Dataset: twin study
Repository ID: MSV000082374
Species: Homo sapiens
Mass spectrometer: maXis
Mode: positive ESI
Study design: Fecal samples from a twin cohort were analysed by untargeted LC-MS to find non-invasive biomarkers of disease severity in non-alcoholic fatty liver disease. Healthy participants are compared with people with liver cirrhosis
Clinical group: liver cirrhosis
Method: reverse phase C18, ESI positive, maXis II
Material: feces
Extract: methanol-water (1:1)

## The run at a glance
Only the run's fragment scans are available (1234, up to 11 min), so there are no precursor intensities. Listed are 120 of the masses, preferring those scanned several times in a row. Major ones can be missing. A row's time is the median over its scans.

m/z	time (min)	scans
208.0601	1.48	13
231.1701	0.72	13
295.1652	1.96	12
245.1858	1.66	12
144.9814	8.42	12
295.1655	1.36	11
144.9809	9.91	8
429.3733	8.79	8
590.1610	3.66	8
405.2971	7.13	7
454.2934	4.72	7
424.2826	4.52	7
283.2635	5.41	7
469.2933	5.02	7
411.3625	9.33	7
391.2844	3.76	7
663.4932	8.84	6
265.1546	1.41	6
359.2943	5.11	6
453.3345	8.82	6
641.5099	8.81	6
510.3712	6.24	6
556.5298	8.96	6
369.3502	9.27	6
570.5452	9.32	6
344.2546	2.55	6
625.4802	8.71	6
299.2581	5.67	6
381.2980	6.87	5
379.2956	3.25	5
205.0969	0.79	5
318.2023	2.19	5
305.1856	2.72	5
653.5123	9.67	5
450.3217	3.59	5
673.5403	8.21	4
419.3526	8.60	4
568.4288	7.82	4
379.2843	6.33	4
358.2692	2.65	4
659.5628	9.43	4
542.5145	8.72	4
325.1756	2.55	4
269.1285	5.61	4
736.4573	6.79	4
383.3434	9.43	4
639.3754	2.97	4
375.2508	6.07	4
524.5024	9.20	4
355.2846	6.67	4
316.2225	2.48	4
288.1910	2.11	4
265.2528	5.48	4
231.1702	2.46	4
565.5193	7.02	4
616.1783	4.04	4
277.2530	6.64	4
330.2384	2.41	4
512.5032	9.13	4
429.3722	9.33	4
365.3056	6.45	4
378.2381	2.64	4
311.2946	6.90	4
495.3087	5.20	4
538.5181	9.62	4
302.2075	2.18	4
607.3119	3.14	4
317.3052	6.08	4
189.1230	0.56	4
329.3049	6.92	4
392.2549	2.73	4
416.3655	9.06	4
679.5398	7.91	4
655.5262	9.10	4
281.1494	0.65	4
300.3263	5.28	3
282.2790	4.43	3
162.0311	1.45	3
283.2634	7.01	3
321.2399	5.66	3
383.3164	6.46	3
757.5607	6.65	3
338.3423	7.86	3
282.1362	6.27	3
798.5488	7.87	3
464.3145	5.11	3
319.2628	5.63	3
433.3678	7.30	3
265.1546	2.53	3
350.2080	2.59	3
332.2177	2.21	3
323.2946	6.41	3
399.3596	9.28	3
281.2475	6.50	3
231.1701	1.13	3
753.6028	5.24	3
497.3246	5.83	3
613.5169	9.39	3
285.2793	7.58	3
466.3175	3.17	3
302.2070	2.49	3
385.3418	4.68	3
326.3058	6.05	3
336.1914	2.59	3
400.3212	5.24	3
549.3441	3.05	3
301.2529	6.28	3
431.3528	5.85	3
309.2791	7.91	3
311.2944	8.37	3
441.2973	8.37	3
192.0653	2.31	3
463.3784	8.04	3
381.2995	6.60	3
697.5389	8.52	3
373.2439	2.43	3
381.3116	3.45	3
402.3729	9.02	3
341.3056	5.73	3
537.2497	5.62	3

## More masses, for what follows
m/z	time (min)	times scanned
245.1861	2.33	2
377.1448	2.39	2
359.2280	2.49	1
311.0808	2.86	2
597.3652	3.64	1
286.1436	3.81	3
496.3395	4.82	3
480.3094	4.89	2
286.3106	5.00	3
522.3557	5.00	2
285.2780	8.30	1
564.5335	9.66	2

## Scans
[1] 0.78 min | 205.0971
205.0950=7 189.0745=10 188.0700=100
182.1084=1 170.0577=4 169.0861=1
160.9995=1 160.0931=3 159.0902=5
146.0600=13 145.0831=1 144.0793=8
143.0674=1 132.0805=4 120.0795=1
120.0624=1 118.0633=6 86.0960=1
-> [M+H]+ of Tryptophan (C11H12N2O2); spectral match. NC(Cc1c[nH]c2ccccc12)C(=O)O The spectrum does not separate it from O=C(O)CNCc1c[nH]c2ccccc12.
Peak assignments: 205.0950 C11H13N2O2+ precursor | 188.0700 C11H10NO2+ loss of NH3 | 159.0902 C10H11N2+ loss of CH2O2 | 146.0600 C9H8NO+ loss of C2H5NO | 144.0793 C10H10N+ loss of CH3NO2 | 132.0805 C9H10N+ loss of C2H3NO2

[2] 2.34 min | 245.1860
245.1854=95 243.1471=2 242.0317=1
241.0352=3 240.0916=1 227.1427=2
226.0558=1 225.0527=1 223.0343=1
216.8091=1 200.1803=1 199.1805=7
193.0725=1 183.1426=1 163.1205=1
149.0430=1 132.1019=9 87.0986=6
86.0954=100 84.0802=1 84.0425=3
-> Putatively Leucylleucine (C12H24N2O3, [M+H]+): CC(C)CC(N)C(=O)NC(CC(C)C)C(=O)O The isomer H-Leu-Ile-OH (CCC(C)C(NC(=O)C(N)CC(C)C)C(=O)O) fits about as well.
Peak assignments: 245.1854 C12H25N2O3+ precursor | 199.1805 C11H23N2O+ loss of CH2O2 | 132.1019 C6H14NO2+ | 86.0954 C5H12N+

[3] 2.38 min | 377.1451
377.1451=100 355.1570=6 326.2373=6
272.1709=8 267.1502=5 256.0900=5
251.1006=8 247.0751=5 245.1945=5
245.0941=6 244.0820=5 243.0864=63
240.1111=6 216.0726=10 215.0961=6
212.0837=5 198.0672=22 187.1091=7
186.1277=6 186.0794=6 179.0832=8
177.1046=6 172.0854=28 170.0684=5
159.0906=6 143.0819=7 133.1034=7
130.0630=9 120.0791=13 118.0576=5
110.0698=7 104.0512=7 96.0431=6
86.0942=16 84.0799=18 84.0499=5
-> Tentatively Riboflavin, Cc1cc2nc3c(=O)[nH]c(=O)nc-3n(CC(O)C(O)C(O)CO)c2cc1C (C17H20N4O6, [M+H]+). (p = 0.56).
Peak assignments: 377.1451 C17H21N4O6+ precursor | 251.1006 C12H15N2O4+ | 243.0864 C12H11N4O2+ | 216.0726 C8H12N2O5+• | 198.0672 C13H10O2+• | 187.1091 C11H13N3+• | 186.1277 C13H16N+ | 172.0854 C10H10N3+ | 159.0906 C10H11N2+ | 110.0698 C5H8N3+ | 96.0431 C5H6NO+ | 84.0799 C5H10N+
Ranked candidates for C17H20N4O6 [M+H]+: Riboflavin, Cc1cc2nc3c(=O)[nH]c(=O)nc-3n(CC(O)C(O)C(O)CO)c2cc1C 56% | Cc1ccc2c(nc3c(=O)[nH]c(=O)nc-3n2CC(O)C(O)C(O)CO)c1C 12% | something else 32%

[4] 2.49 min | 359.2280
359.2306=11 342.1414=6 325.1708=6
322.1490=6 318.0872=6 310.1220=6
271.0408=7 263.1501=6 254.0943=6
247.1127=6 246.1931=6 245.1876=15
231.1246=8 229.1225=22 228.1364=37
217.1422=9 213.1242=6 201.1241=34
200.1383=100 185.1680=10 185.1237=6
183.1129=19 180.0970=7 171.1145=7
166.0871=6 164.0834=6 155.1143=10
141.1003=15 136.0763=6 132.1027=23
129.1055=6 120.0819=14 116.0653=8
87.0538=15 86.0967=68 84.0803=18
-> [M+H]+ of C16H30N4O5; a weak lead is Asn-Leu-Ile, CCC(C)C(NC(=O)C(CC(C)C)NC(=O)C(N)CC(N)=O)C(=O)O or something close to it. (p = 0.52).
Peak assignments: 359.2306 C16H31N4O5+ precursor | 245.1876 C15H23N3+• | 217.1422 C11H21O4+ | 200.1383 C9H18N3O2+ | 183.1129 C9H15N2O2+ | 180.0970 C5H14N3O4+ | 86.0967 C5H12N+ | 84.0803 C5H10N+

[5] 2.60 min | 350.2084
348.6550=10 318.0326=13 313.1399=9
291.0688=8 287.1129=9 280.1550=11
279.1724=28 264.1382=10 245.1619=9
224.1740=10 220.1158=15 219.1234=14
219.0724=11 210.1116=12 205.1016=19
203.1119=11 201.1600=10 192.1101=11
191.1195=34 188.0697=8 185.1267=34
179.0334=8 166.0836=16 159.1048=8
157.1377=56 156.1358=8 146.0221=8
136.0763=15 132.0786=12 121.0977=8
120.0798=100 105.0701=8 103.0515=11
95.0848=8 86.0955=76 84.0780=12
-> [M+H]+ of C18H27N3O4; a weak lead is Ala-Leu-Phe, CC(C)CC(NC(=O)C(C)N)C(=O)NC(Cc1ccccc1)C(=O)O or something close to it. A better scan would help confirm this. (p = 0.52).
Peak assignments: 280.1550 C18H20N2O+• | 279.1724 C18H21N3+• | 224.1740 C12H22N3O+ | 210.1116 C11H16NO3+ | 188.0697 C11H10NO2+ | 185.1267 C9H17N2O2+ | 179.0334 C9H7O4+ | 120.0798 C8H10N+ | 105.0701 C8H9+ | 95.0848 C7H11+ | 86.0955 C5H12N+
Ranked candidates for C18H27N3O4 [M+H]+: Ala-Leu-Phe, CC(C)CC(NC(=O)C(C)N)C(=O)NC(Cc1ccccc1)C(=O)O 36% | Ala-Ile-Phe, CCC(C)C(NC(=O)C(C)N)C(=O)NC(Cc1ccccc1)C(=O)O 4% | Ala-Phe-Leu, CC(C)CC(NC(=O)C(Cc1ccccc1)NC(=O)C(C)N)C(=O)O 3% | something else 57%

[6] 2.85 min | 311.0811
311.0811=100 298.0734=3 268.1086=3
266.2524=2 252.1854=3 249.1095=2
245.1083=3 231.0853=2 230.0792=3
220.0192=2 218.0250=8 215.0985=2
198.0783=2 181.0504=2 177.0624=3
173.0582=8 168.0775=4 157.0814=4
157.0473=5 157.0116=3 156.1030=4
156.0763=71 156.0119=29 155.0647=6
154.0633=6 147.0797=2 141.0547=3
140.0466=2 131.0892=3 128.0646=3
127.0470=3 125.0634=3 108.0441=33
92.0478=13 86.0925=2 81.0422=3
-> Likely Sulfadimethoxine, COc1cc(NS(=O)(=O)c2ccc(N)cc2)nc(OC)n1 (C12H14N4O4S, [M+H]+). (p = 0.76).
Peak assignments: 311.0811 C12H15N4O4S+ precursor | 218.0250 C9H6N4OS+• | 156.0763 C6H10N3O2+ (*Nc1cc(OC)nc(OC)n1) | 141.0547 C7H9O3+ | 108.0441 C6H6NO+
Ranked candidates for C12H14N4O4S [M+H]+: Sulfadimethoxine, COc1cc(NS(=O)(=O)c2ccc(N)cc2)nc(OC)n1 76% | sulphamoprine, COc1cc(OC)nc(NS(=O)(=O)c2ccc(N)cc2)n1 9% | Sulfadoxine, COc1ncnc(NS(=O)(=O)c2ccc(N)cc2)c1OC 5% | something else 10%

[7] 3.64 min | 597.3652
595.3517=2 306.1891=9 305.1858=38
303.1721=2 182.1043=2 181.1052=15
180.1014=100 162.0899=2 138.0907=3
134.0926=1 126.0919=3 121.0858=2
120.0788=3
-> Likely Stercobilinogen, CCC1C(=O)NC(Cc2[nH]c(Cc3[nH]c(CC4NC(=O)C(C)C4CC)c(C)c3CCC(=O)O)c(CCC(=O)O)c2C)C1C (C33H48N4O6, [M+H]+). (p = 0.72).
Peak assignments: 180.1014 C10H14NO2+
Ranked candidates for C33H48N4O6 [M+H]+: Stercobilinogen, CCC1C(=O)NC(Cc2[nH]c(Cc3[nH]c(CC4NC(=O)C(C)C4CC)c(C)c3CCC(=O)O)c(CCC(=O)O)c2C)C1C 72% | something else 28%

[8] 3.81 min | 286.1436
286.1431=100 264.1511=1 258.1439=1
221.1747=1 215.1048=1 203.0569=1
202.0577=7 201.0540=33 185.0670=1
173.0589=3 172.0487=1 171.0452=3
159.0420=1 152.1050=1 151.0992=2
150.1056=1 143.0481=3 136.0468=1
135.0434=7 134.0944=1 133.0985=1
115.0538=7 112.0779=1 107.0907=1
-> Neutral formula C17H19NO3 ([M+H]+); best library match Piperine, SMILES C1CCCCN1C(=O)C=CC=Cc1ccc2c(c1)OCO2.
Peak assignments: 286.1431 C17H20NO3+ precursor | 201.0540 C12H9O3+ (*C(=O)C=CC=Cc1ccc2c(c1)OCO2) | 173.0589 C11H9O2+ (*C=CC=Cc1ccc2c(c1)OCO2) | 143.0481 C10H7O+ | 135.0434 C8H7O2+ | 115.0538 C9H7+

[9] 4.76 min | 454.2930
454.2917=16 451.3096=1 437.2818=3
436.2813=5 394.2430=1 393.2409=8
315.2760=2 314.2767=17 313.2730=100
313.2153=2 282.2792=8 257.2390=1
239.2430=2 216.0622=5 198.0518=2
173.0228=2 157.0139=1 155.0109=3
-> Level 3: LPE 16:0 | C21H44NO7P | [M+H]+.
Peak assignments: 454.2917 C21H45NO7P+ precursor | 436.2813 C21H43NO6P+ loss of H2O | 313.2730 C19H37O3+ | 216.0622 C5H15NO6P+

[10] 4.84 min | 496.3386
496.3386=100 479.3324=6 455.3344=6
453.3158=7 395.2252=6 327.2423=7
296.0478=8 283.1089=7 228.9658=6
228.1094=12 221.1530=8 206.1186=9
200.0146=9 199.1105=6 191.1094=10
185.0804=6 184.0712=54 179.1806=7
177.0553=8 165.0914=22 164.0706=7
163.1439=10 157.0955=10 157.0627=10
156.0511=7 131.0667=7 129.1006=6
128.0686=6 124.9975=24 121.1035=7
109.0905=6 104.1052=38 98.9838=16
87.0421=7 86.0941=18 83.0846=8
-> Level 3: LPC 16:0 | C24H50NO7P | [M+H]+.
Peak assignments: 496.3386 C24H51NO7P+ precursor | 221.1530 C14H21O2+ | 199.1105 C14H15O+ | 185.0804 C9H13O4+ | 164.0706 C9H10NO2+ | 157.0627 C4H14O4P+ | 98.9838 H4O4P+ | 83.0846 C6H11+

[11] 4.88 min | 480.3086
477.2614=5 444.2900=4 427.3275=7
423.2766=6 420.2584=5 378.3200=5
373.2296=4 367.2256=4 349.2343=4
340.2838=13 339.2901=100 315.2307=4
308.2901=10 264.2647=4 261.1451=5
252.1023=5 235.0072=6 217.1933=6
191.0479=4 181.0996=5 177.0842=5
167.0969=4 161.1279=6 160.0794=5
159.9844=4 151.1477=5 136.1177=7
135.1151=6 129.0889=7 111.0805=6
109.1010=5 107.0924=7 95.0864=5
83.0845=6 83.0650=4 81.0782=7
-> LPE 18:1, C23H46NO7P, [M+H]+; lysophosphatidylethanolamine by its class-specific fragments.
Peak assignments: 340.2838 C20H38NO3+ | 315.2307 C21H31O2+ | 217.1933 C16H25+ | 181.0996 C14H13+ | 151.1477 C11H19+ | 111.0805 C7H11O+ | 109.1010 C8H13+ | 83.0845 C6H11+

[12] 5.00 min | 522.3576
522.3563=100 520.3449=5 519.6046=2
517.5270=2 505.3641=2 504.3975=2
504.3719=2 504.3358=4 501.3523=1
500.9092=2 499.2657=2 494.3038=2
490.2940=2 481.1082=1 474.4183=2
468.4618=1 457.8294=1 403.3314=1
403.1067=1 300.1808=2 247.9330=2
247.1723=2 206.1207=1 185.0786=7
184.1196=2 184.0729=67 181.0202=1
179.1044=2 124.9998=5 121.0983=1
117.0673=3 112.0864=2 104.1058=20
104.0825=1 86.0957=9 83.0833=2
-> Fragments are those of a lysophosphatidylcholine. Mass fits LPC 18:1, C26H52NO7P, as [M+H]+.
Peak assignments: 522.3563 C26H53NO7P+ precursor | 184.0729 C5H15NO4P+ | 124.9998 C2H6O4P+ | 104.1058 C5H14NO+ | 86.0957 C5H12N+

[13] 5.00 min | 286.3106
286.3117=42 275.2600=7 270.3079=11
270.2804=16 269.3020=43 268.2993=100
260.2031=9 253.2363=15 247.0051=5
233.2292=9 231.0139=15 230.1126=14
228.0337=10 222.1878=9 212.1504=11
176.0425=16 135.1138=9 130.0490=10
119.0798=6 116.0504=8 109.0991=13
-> Tentatively the lipid SPB 18:0;O (C18H39NO, [M+H]+).

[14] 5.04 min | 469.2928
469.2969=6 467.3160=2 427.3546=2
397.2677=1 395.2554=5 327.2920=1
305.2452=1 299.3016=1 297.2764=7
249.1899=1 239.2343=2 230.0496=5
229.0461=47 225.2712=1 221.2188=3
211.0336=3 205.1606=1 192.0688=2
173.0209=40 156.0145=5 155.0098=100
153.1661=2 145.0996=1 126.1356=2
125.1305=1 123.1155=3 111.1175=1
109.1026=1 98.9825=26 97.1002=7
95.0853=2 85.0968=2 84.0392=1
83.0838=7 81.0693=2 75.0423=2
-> Lipid LPG O-16:1 (C22H45O8P, [M+H]+); chains and positions are not fixed. (p = 0.93).
Peak assignments: 395.2554 C19H40O6P+ loss of C3H6O2 | 229.0461 C6H14O7P+ | 173.0209 C3H10O6P+ | 155.0098 C3H8O5P+ | 97.1002 C7H13+

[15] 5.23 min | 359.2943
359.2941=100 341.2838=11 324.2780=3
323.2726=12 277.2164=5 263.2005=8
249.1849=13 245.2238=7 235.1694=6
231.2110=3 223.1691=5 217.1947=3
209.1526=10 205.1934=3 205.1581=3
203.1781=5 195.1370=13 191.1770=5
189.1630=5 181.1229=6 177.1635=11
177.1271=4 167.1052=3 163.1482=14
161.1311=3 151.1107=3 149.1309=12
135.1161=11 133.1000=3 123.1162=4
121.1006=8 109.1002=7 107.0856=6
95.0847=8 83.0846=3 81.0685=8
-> Tentatively Lithocholic acid, CC(CCC(=O)O)C1CCC2C3CCC4CC(O)CCC4(C)C3CCC12C (C24H40O3, [M+H-H2O]+). (p = 0.53).
Peak assignments: 359.2941 C24H39O2+ precursor | 323.2726 C24H35+ loss of 2 H2O | 223.1691 C14H23O2+ | 217.1947 C16H25+ | 209.1526 C13H21O2+ | 205.1934 C15H25+ | 205.1581 C14H21O+ | 203.1781 C15H23+ | 195.1370 C12H19O2+ | 189.1630 C14H21+ | 177.1635 C13H21+ | 177.1271 C12H17O+ | 167.1052 C10H15O2+ | 163.1482 C12H19+ | 161.1311 C12H17+ | 151.1107 C10H15O+ | 149.1309 C11H17+ | 135.1161 C10H15+ | 133.1000 C10H13+ | 123.1162 C9H15+ | 121.1006 C9H13+ | 109.1002 C8H13+ | 107.0856 C8H11+ | 95.0847 C7H11+ | 83.0846 C6H11+ | 81.0685 C6H9+
Ranked candidates for C24H40O3 [M+H-H2O]+: Lithocholic acid, CC(CCC(=O)O)C1CCC2C3CCC4CC(O)CCC4(C)C3CCC12C 53% | CC(CCC(=O)O)C1CCC2C3CCC4(O)CCCCC4(C)C3CCC12C 4% | CC(CCC(=O)O)C1CCC2C3CCC4CCCC(O)C4(C)C3CCC12C 4% | something else 39%

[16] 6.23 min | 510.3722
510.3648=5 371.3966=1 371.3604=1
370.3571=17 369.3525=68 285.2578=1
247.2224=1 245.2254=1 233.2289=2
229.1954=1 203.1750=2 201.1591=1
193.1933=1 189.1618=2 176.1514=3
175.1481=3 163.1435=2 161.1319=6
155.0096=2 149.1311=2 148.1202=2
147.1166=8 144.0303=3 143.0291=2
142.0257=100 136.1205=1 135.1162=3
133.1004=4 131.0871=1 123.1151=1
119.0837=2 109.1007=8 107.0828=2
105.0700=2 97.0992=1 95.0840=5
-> Likely CC(C)CCCC(C)C1CCC2C3CC=C4CC(OP(=O)(O)OCCN)CCC4(C)C3CCC12C or a close isomer (C29H52NO4P, [M+H]+). (p = 0.76). Class: Steroids and steroid derivatives.
Peak assignments: 510.3648 C29H53NO4P+ precursor | 161.1319 C12H17+ | 147.1166 C11H15+ | 142.0257 C2H9NO4P+ | 109.1007 C8H13+
Ranked candidates for C29H52NO4P [M+H]+: CC(C)CCCC(C)C1CCC2C3CC=C4CC(OP(=O)(O)OCCN)CCC4(C)C3CCC12C 35% | something else 65%

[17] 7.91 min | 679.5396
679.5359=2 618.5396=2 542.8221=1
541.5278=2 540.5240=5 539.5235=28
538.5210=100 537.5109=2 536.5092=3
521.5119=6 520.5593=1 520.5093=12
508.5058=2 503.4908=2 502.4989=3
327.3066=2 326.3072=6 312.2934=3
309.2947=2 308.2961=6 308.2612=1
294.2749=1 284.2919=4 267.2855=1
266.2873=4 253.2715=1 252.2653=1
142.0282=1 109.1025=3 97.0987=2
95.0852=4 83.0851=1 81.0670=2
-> Tentatively the lipid PE-Cer 34:0;O3 (C36H75N2O7P, [M+H]+). (p = 0.62)

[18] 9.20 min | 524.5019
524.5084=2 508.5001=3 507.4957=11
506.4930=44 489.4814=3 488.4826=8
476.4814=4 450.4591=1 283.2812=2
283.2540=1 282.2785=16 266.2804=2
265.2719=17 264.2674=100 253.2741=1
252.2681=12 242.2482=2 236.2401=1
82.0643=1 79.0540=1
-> ceramide; Cer 18:1;O2/15:0; C33H65NO3; [M+H]+. Double-bond positions are not determined.
Peak assignments: 282.2785 C18H36NO+ | 264.2674 C18H34N+ | 252.2681 C17H34N+

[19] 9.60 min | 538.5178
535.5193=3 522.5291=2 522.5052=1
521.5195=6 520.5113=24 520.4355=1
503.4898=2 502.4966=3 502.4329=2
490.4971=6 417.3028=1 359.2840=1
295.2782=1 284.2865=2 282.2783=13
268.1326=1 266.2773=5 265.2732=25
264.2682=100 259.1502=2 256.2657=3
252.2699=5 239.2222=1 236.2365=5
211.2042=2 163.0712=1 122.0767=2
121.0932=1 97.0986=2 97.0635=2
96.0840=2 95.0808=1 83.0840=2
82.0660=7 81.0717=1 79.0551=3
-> [M+H]+ of Cer 18:1;O2/16:0, C34H67NO3 (rule-based lipid annotation). Double-bond positions are not determined.
Peak assignments: 490.4971 C33H64NO+ loss of CH4O2 | 282.2783 C18H36NO+ | 264.2682 C18H34N+ | 236.2365 C16H30N+

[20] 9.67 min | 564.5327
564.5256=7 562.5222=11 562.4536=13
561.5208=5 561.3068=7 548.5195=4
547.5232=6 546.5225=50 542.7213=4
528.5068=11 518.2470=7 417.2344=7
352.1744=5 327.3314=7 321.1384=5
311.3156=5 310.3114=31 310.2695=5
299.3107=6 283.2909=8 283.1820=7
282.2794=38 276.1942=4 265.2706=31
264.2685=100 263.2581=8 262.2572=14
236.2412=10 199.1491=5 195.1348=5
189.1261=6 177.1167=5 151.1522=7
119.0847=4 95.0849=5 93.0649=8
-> Level 3: Cer 18:1;O2/18:1 | C36H69NO3 | [M+H]+. Double-bond positions are not determined.
Peak assignments: 546.5225 C36H68NO2+ loss of H2O | 189.1261 C13H17O+ | 95.0849 C7H11+

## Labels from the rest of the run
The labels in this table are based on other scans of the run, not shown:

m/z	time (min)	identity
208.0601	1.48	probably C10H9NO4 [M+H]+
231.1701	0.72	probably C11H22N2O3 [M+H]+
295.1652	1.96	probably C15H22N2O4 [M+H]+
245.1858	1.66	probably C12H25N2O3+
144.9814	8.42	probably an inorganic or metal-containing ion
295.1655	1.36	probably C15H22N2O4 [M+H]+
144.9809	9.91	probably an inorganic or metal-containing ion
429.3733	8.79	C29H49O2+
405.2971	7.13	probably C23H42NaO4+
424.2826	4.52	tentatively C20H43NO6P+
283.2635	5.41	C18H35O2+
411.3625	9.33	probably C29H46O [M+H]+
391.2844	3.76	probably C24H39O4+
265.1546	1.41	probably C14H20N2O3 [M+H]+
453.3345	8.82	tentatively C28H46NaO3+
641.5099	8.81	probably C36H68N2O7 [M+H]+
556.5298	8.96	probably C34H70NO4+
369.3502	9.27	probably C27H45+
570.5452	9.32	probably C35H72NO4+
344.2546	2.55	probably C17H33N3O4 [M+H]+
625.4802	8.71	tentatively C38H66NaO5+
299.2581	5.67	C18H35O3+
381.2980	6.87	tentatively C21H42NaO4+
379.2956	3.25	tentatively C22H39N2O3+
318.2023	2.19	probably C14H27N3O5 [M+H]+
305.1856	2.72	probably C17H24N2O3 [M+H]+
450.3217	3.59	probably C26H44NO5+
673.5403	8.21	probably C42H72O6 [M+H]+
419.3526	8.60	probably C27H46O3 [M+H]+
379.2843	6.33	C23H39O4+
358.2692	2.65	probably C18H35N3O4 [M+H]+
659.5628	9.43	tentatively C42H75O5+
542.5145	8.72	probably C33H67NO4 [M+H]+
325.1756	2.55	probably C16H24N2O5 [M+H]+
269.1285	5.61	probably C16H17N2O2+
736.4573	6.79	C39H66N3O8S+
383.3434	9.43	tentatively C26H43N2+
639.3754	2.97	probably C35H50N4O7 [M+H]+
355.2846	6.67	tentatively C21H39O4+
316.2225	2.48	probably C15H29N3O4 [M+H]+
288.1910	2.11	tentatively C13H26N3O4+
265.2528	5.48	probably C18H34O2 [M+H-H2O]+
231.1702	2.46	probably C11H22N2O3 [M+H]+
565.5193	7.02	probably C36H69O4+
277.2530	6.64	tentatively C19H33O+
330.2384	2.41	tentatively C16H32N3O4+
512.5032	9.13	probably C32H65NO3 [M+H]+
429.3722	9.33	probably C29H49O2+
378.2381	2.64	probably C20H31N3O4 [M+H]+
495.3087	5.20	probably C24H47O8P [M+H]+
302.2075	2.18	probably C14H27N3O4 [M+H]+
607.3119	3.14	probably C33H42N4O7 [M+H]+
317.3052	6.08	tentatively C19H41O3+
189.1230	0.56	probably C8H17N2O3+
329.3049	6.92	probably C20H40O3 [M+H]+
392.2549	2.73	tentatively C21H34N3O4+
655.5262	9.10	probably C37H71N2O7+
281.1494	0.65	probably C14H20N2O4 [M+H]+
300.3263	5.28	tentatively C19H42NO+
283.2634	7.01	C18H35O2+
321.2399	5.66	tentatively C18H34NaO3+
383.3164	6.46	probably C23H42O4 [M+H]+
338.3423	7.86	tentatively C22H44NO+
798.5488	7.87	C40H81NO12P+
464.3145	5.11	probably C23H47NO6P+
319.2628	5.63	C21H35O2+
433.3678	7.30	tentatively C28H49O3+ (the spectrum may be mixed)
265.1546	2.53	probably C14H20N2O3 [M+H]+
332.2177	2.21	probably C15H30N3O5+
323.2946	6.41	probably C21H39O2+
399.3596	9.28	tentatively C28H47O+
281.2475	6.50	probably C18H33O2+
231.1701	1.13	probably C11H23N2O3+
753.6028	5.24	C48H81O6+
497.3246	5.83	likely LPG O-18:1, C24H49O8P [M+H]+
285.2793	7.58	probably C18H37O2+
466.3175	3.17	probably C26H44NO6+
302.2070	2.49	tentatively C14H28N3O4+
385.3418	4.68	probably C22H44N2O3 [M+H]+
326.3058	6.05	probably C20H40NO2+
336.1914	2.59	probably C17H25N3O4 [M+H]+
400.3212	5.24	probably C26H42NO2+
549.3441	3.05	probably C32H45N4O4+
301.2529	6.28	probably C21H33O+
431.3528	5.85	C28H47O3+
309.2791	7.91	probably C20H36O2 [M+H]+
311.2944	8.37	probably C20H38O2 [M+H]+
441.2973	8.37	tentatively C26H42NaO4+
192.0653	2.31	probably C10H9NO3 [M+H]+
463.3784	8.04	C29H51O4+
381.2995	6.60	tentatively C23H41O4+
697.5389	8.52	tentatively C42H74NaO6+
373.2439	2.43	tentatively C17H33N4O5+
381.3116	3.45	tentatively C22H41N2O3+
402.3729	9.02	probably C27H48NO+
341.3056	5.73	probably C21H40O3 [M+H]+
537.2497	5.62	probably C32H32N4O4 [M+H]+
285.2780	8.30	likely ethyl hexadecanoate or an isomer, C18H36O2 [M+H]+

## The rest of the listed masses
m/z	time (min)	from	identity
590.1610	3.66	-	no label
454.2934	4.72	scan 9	LPE 16:0, C21H44NO7P [M+H]+
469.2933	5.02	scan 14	LPG O-16:1, C22H45O8P [M+H]+
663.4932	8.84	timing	probably [M+Na]+ of the molecule that gives 641.5099 (C36H68N2O7)
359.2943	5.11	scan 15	tentatively Lithocholic acid, C24H40O3 [M+H-H2O]+
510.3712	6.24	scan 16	likely CC(C)CCCC(C)C1CCC2C3CC=C4CC(OP(=O)(O)OCCN)CCC4(C)C3CCC12C or an isomer, C29H52NO4P [M+H]+
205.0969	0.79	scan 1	putatively Tryptophan or an isomer, C11H12N2O2 [M+H]+
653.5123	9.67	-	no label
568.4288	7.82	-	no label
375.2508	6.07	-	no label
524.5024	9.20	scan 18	Cer 18:1;O2/15:0, C33H65NO3 [M+H]+
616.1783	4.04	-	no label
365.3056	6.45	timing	probably [M+H-H2O]+ of the molecule that gives 383.3164 (C23H42O4)
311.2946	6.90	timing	probably [M+H-H2O]+ of the molecule that gives 329.3049 (C20H40O3)
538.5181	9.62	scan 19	Cer 18:1;O2/16:0, C34H67NO3 [M+H]+
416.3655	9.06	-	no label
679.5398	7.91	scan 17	tentatively PE-Cer 34:0;O3, C36H75N2O7P [M+H]+
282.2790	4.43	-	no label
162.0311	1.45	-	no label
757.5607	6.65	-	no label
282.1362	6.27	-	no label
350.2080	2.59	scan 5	tentatively Ala-Leu-Phe or an isomer, C18H27N3O4 [M+H]+
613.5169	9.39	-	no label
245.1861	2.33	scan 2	putatively Leucylleucine or an isomer, C12H24N2O3 [M+H]+
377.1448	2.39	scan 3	tentatively Riboflavin, C17H20N4O6 [M+H]+
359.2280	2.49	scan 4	tentatively Asn-Leu-Ile or an isomer, C16H30N4O5 [M+H]+
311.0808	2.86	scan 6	likely Sulfadimethoxine, C12H14N4O4S [M+H]+, often an added standard
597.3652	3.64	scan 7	likely Stercobilinogen, C33H48N4O6 [M+H]+
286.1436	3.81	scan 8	putatively Piperine, C17H19NO3 [M+H]+
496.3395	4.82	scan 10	LPC 16:0, C24H50NO7P [M+H]+
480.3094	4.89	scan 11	LPE 18:1, C23H46NO7P [M+H]+
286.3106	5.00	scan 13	tentatively SPB 18:0;O, C18H39NO [M+H]+
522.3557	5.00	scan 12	LPC 18:1, C26H52NO7P [M+H]+
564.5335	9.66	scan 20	Cer 18:1;O2/18:1, C36H69NO3 [M+H]+

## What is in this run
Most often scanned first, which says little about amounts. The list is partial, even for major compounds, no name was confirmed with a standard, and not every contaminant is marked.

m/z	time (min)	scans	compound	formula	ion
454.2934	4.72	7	LPE 16:0	C21H44NO7P	[M+H]+
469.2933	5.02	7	LPG O-16:1	C22H45O8P	[M+H]+
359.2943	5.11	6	tentatively Lithocholic acid	C24H40O3	[M+H-H2O]+
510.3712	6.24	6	likely CC(C)CCCC(C)C1CCC2C3CC=C4CC(OP(=O)(O)OCCN)CCC4(C)C3CCC12C or an isomer	C29H52NO4P	[M+H]+
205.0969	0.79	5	putatively Tryptophan or an isomer	C11H12N2O2	[M+H]+
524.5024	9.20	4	Cer 18:1;O2/15:0	C33H65NO3	[M+H]+
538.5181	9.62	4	Cer 18:1;O2/16:0	C34H67NO3	[M+H]+
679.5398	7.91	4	tentatively PE-Cer 34:0;O3	C36H75N2O7P	[M+H]+
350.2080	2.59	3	tentatively Ala-Leu-Phe or an isomer	C18H27N3O4	[M+H]+
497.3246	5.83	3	likely LPG O-18:1	C24H49O8P	[M+H]+
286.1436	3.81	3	putatively Piperine	C17H19NO3	[M+H]+
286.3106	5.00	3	tentatively SPB 18:0;O	C18H39NO	[M+H]+
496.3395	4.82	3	LPC 16:0	C24H50NO7P	[M+H]+
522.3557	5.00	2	LPC 18:1	C26H52NO7P	[M+H]+
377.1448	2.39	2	tentatively Riboflavin	C17H20N4O6	[M+H]+
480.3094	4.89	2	LPE 18:1	C23H46NO7P	[M+H]+
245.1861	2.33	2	putatively Leucylleucine or an isomer	C12H24N2O3	[M+H]+
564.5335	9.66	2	Cer 18:1;O2/18:1	C36H69NO3	[M+H]+
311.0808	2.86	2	likely Sulfadimethoxine, often an added standard	C12H14N4O4S	[M+H]+
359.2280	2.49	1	tentatively Asn-Leu-Ile or an isomer	C16H30N4O5	[M+H]+
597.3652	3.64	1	likely Stercobilinogen	C33H48N4O6	[M+H]+
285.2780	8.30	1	likely ethyl hexadecanoate or an isomer	C18H36O2	[M+H]+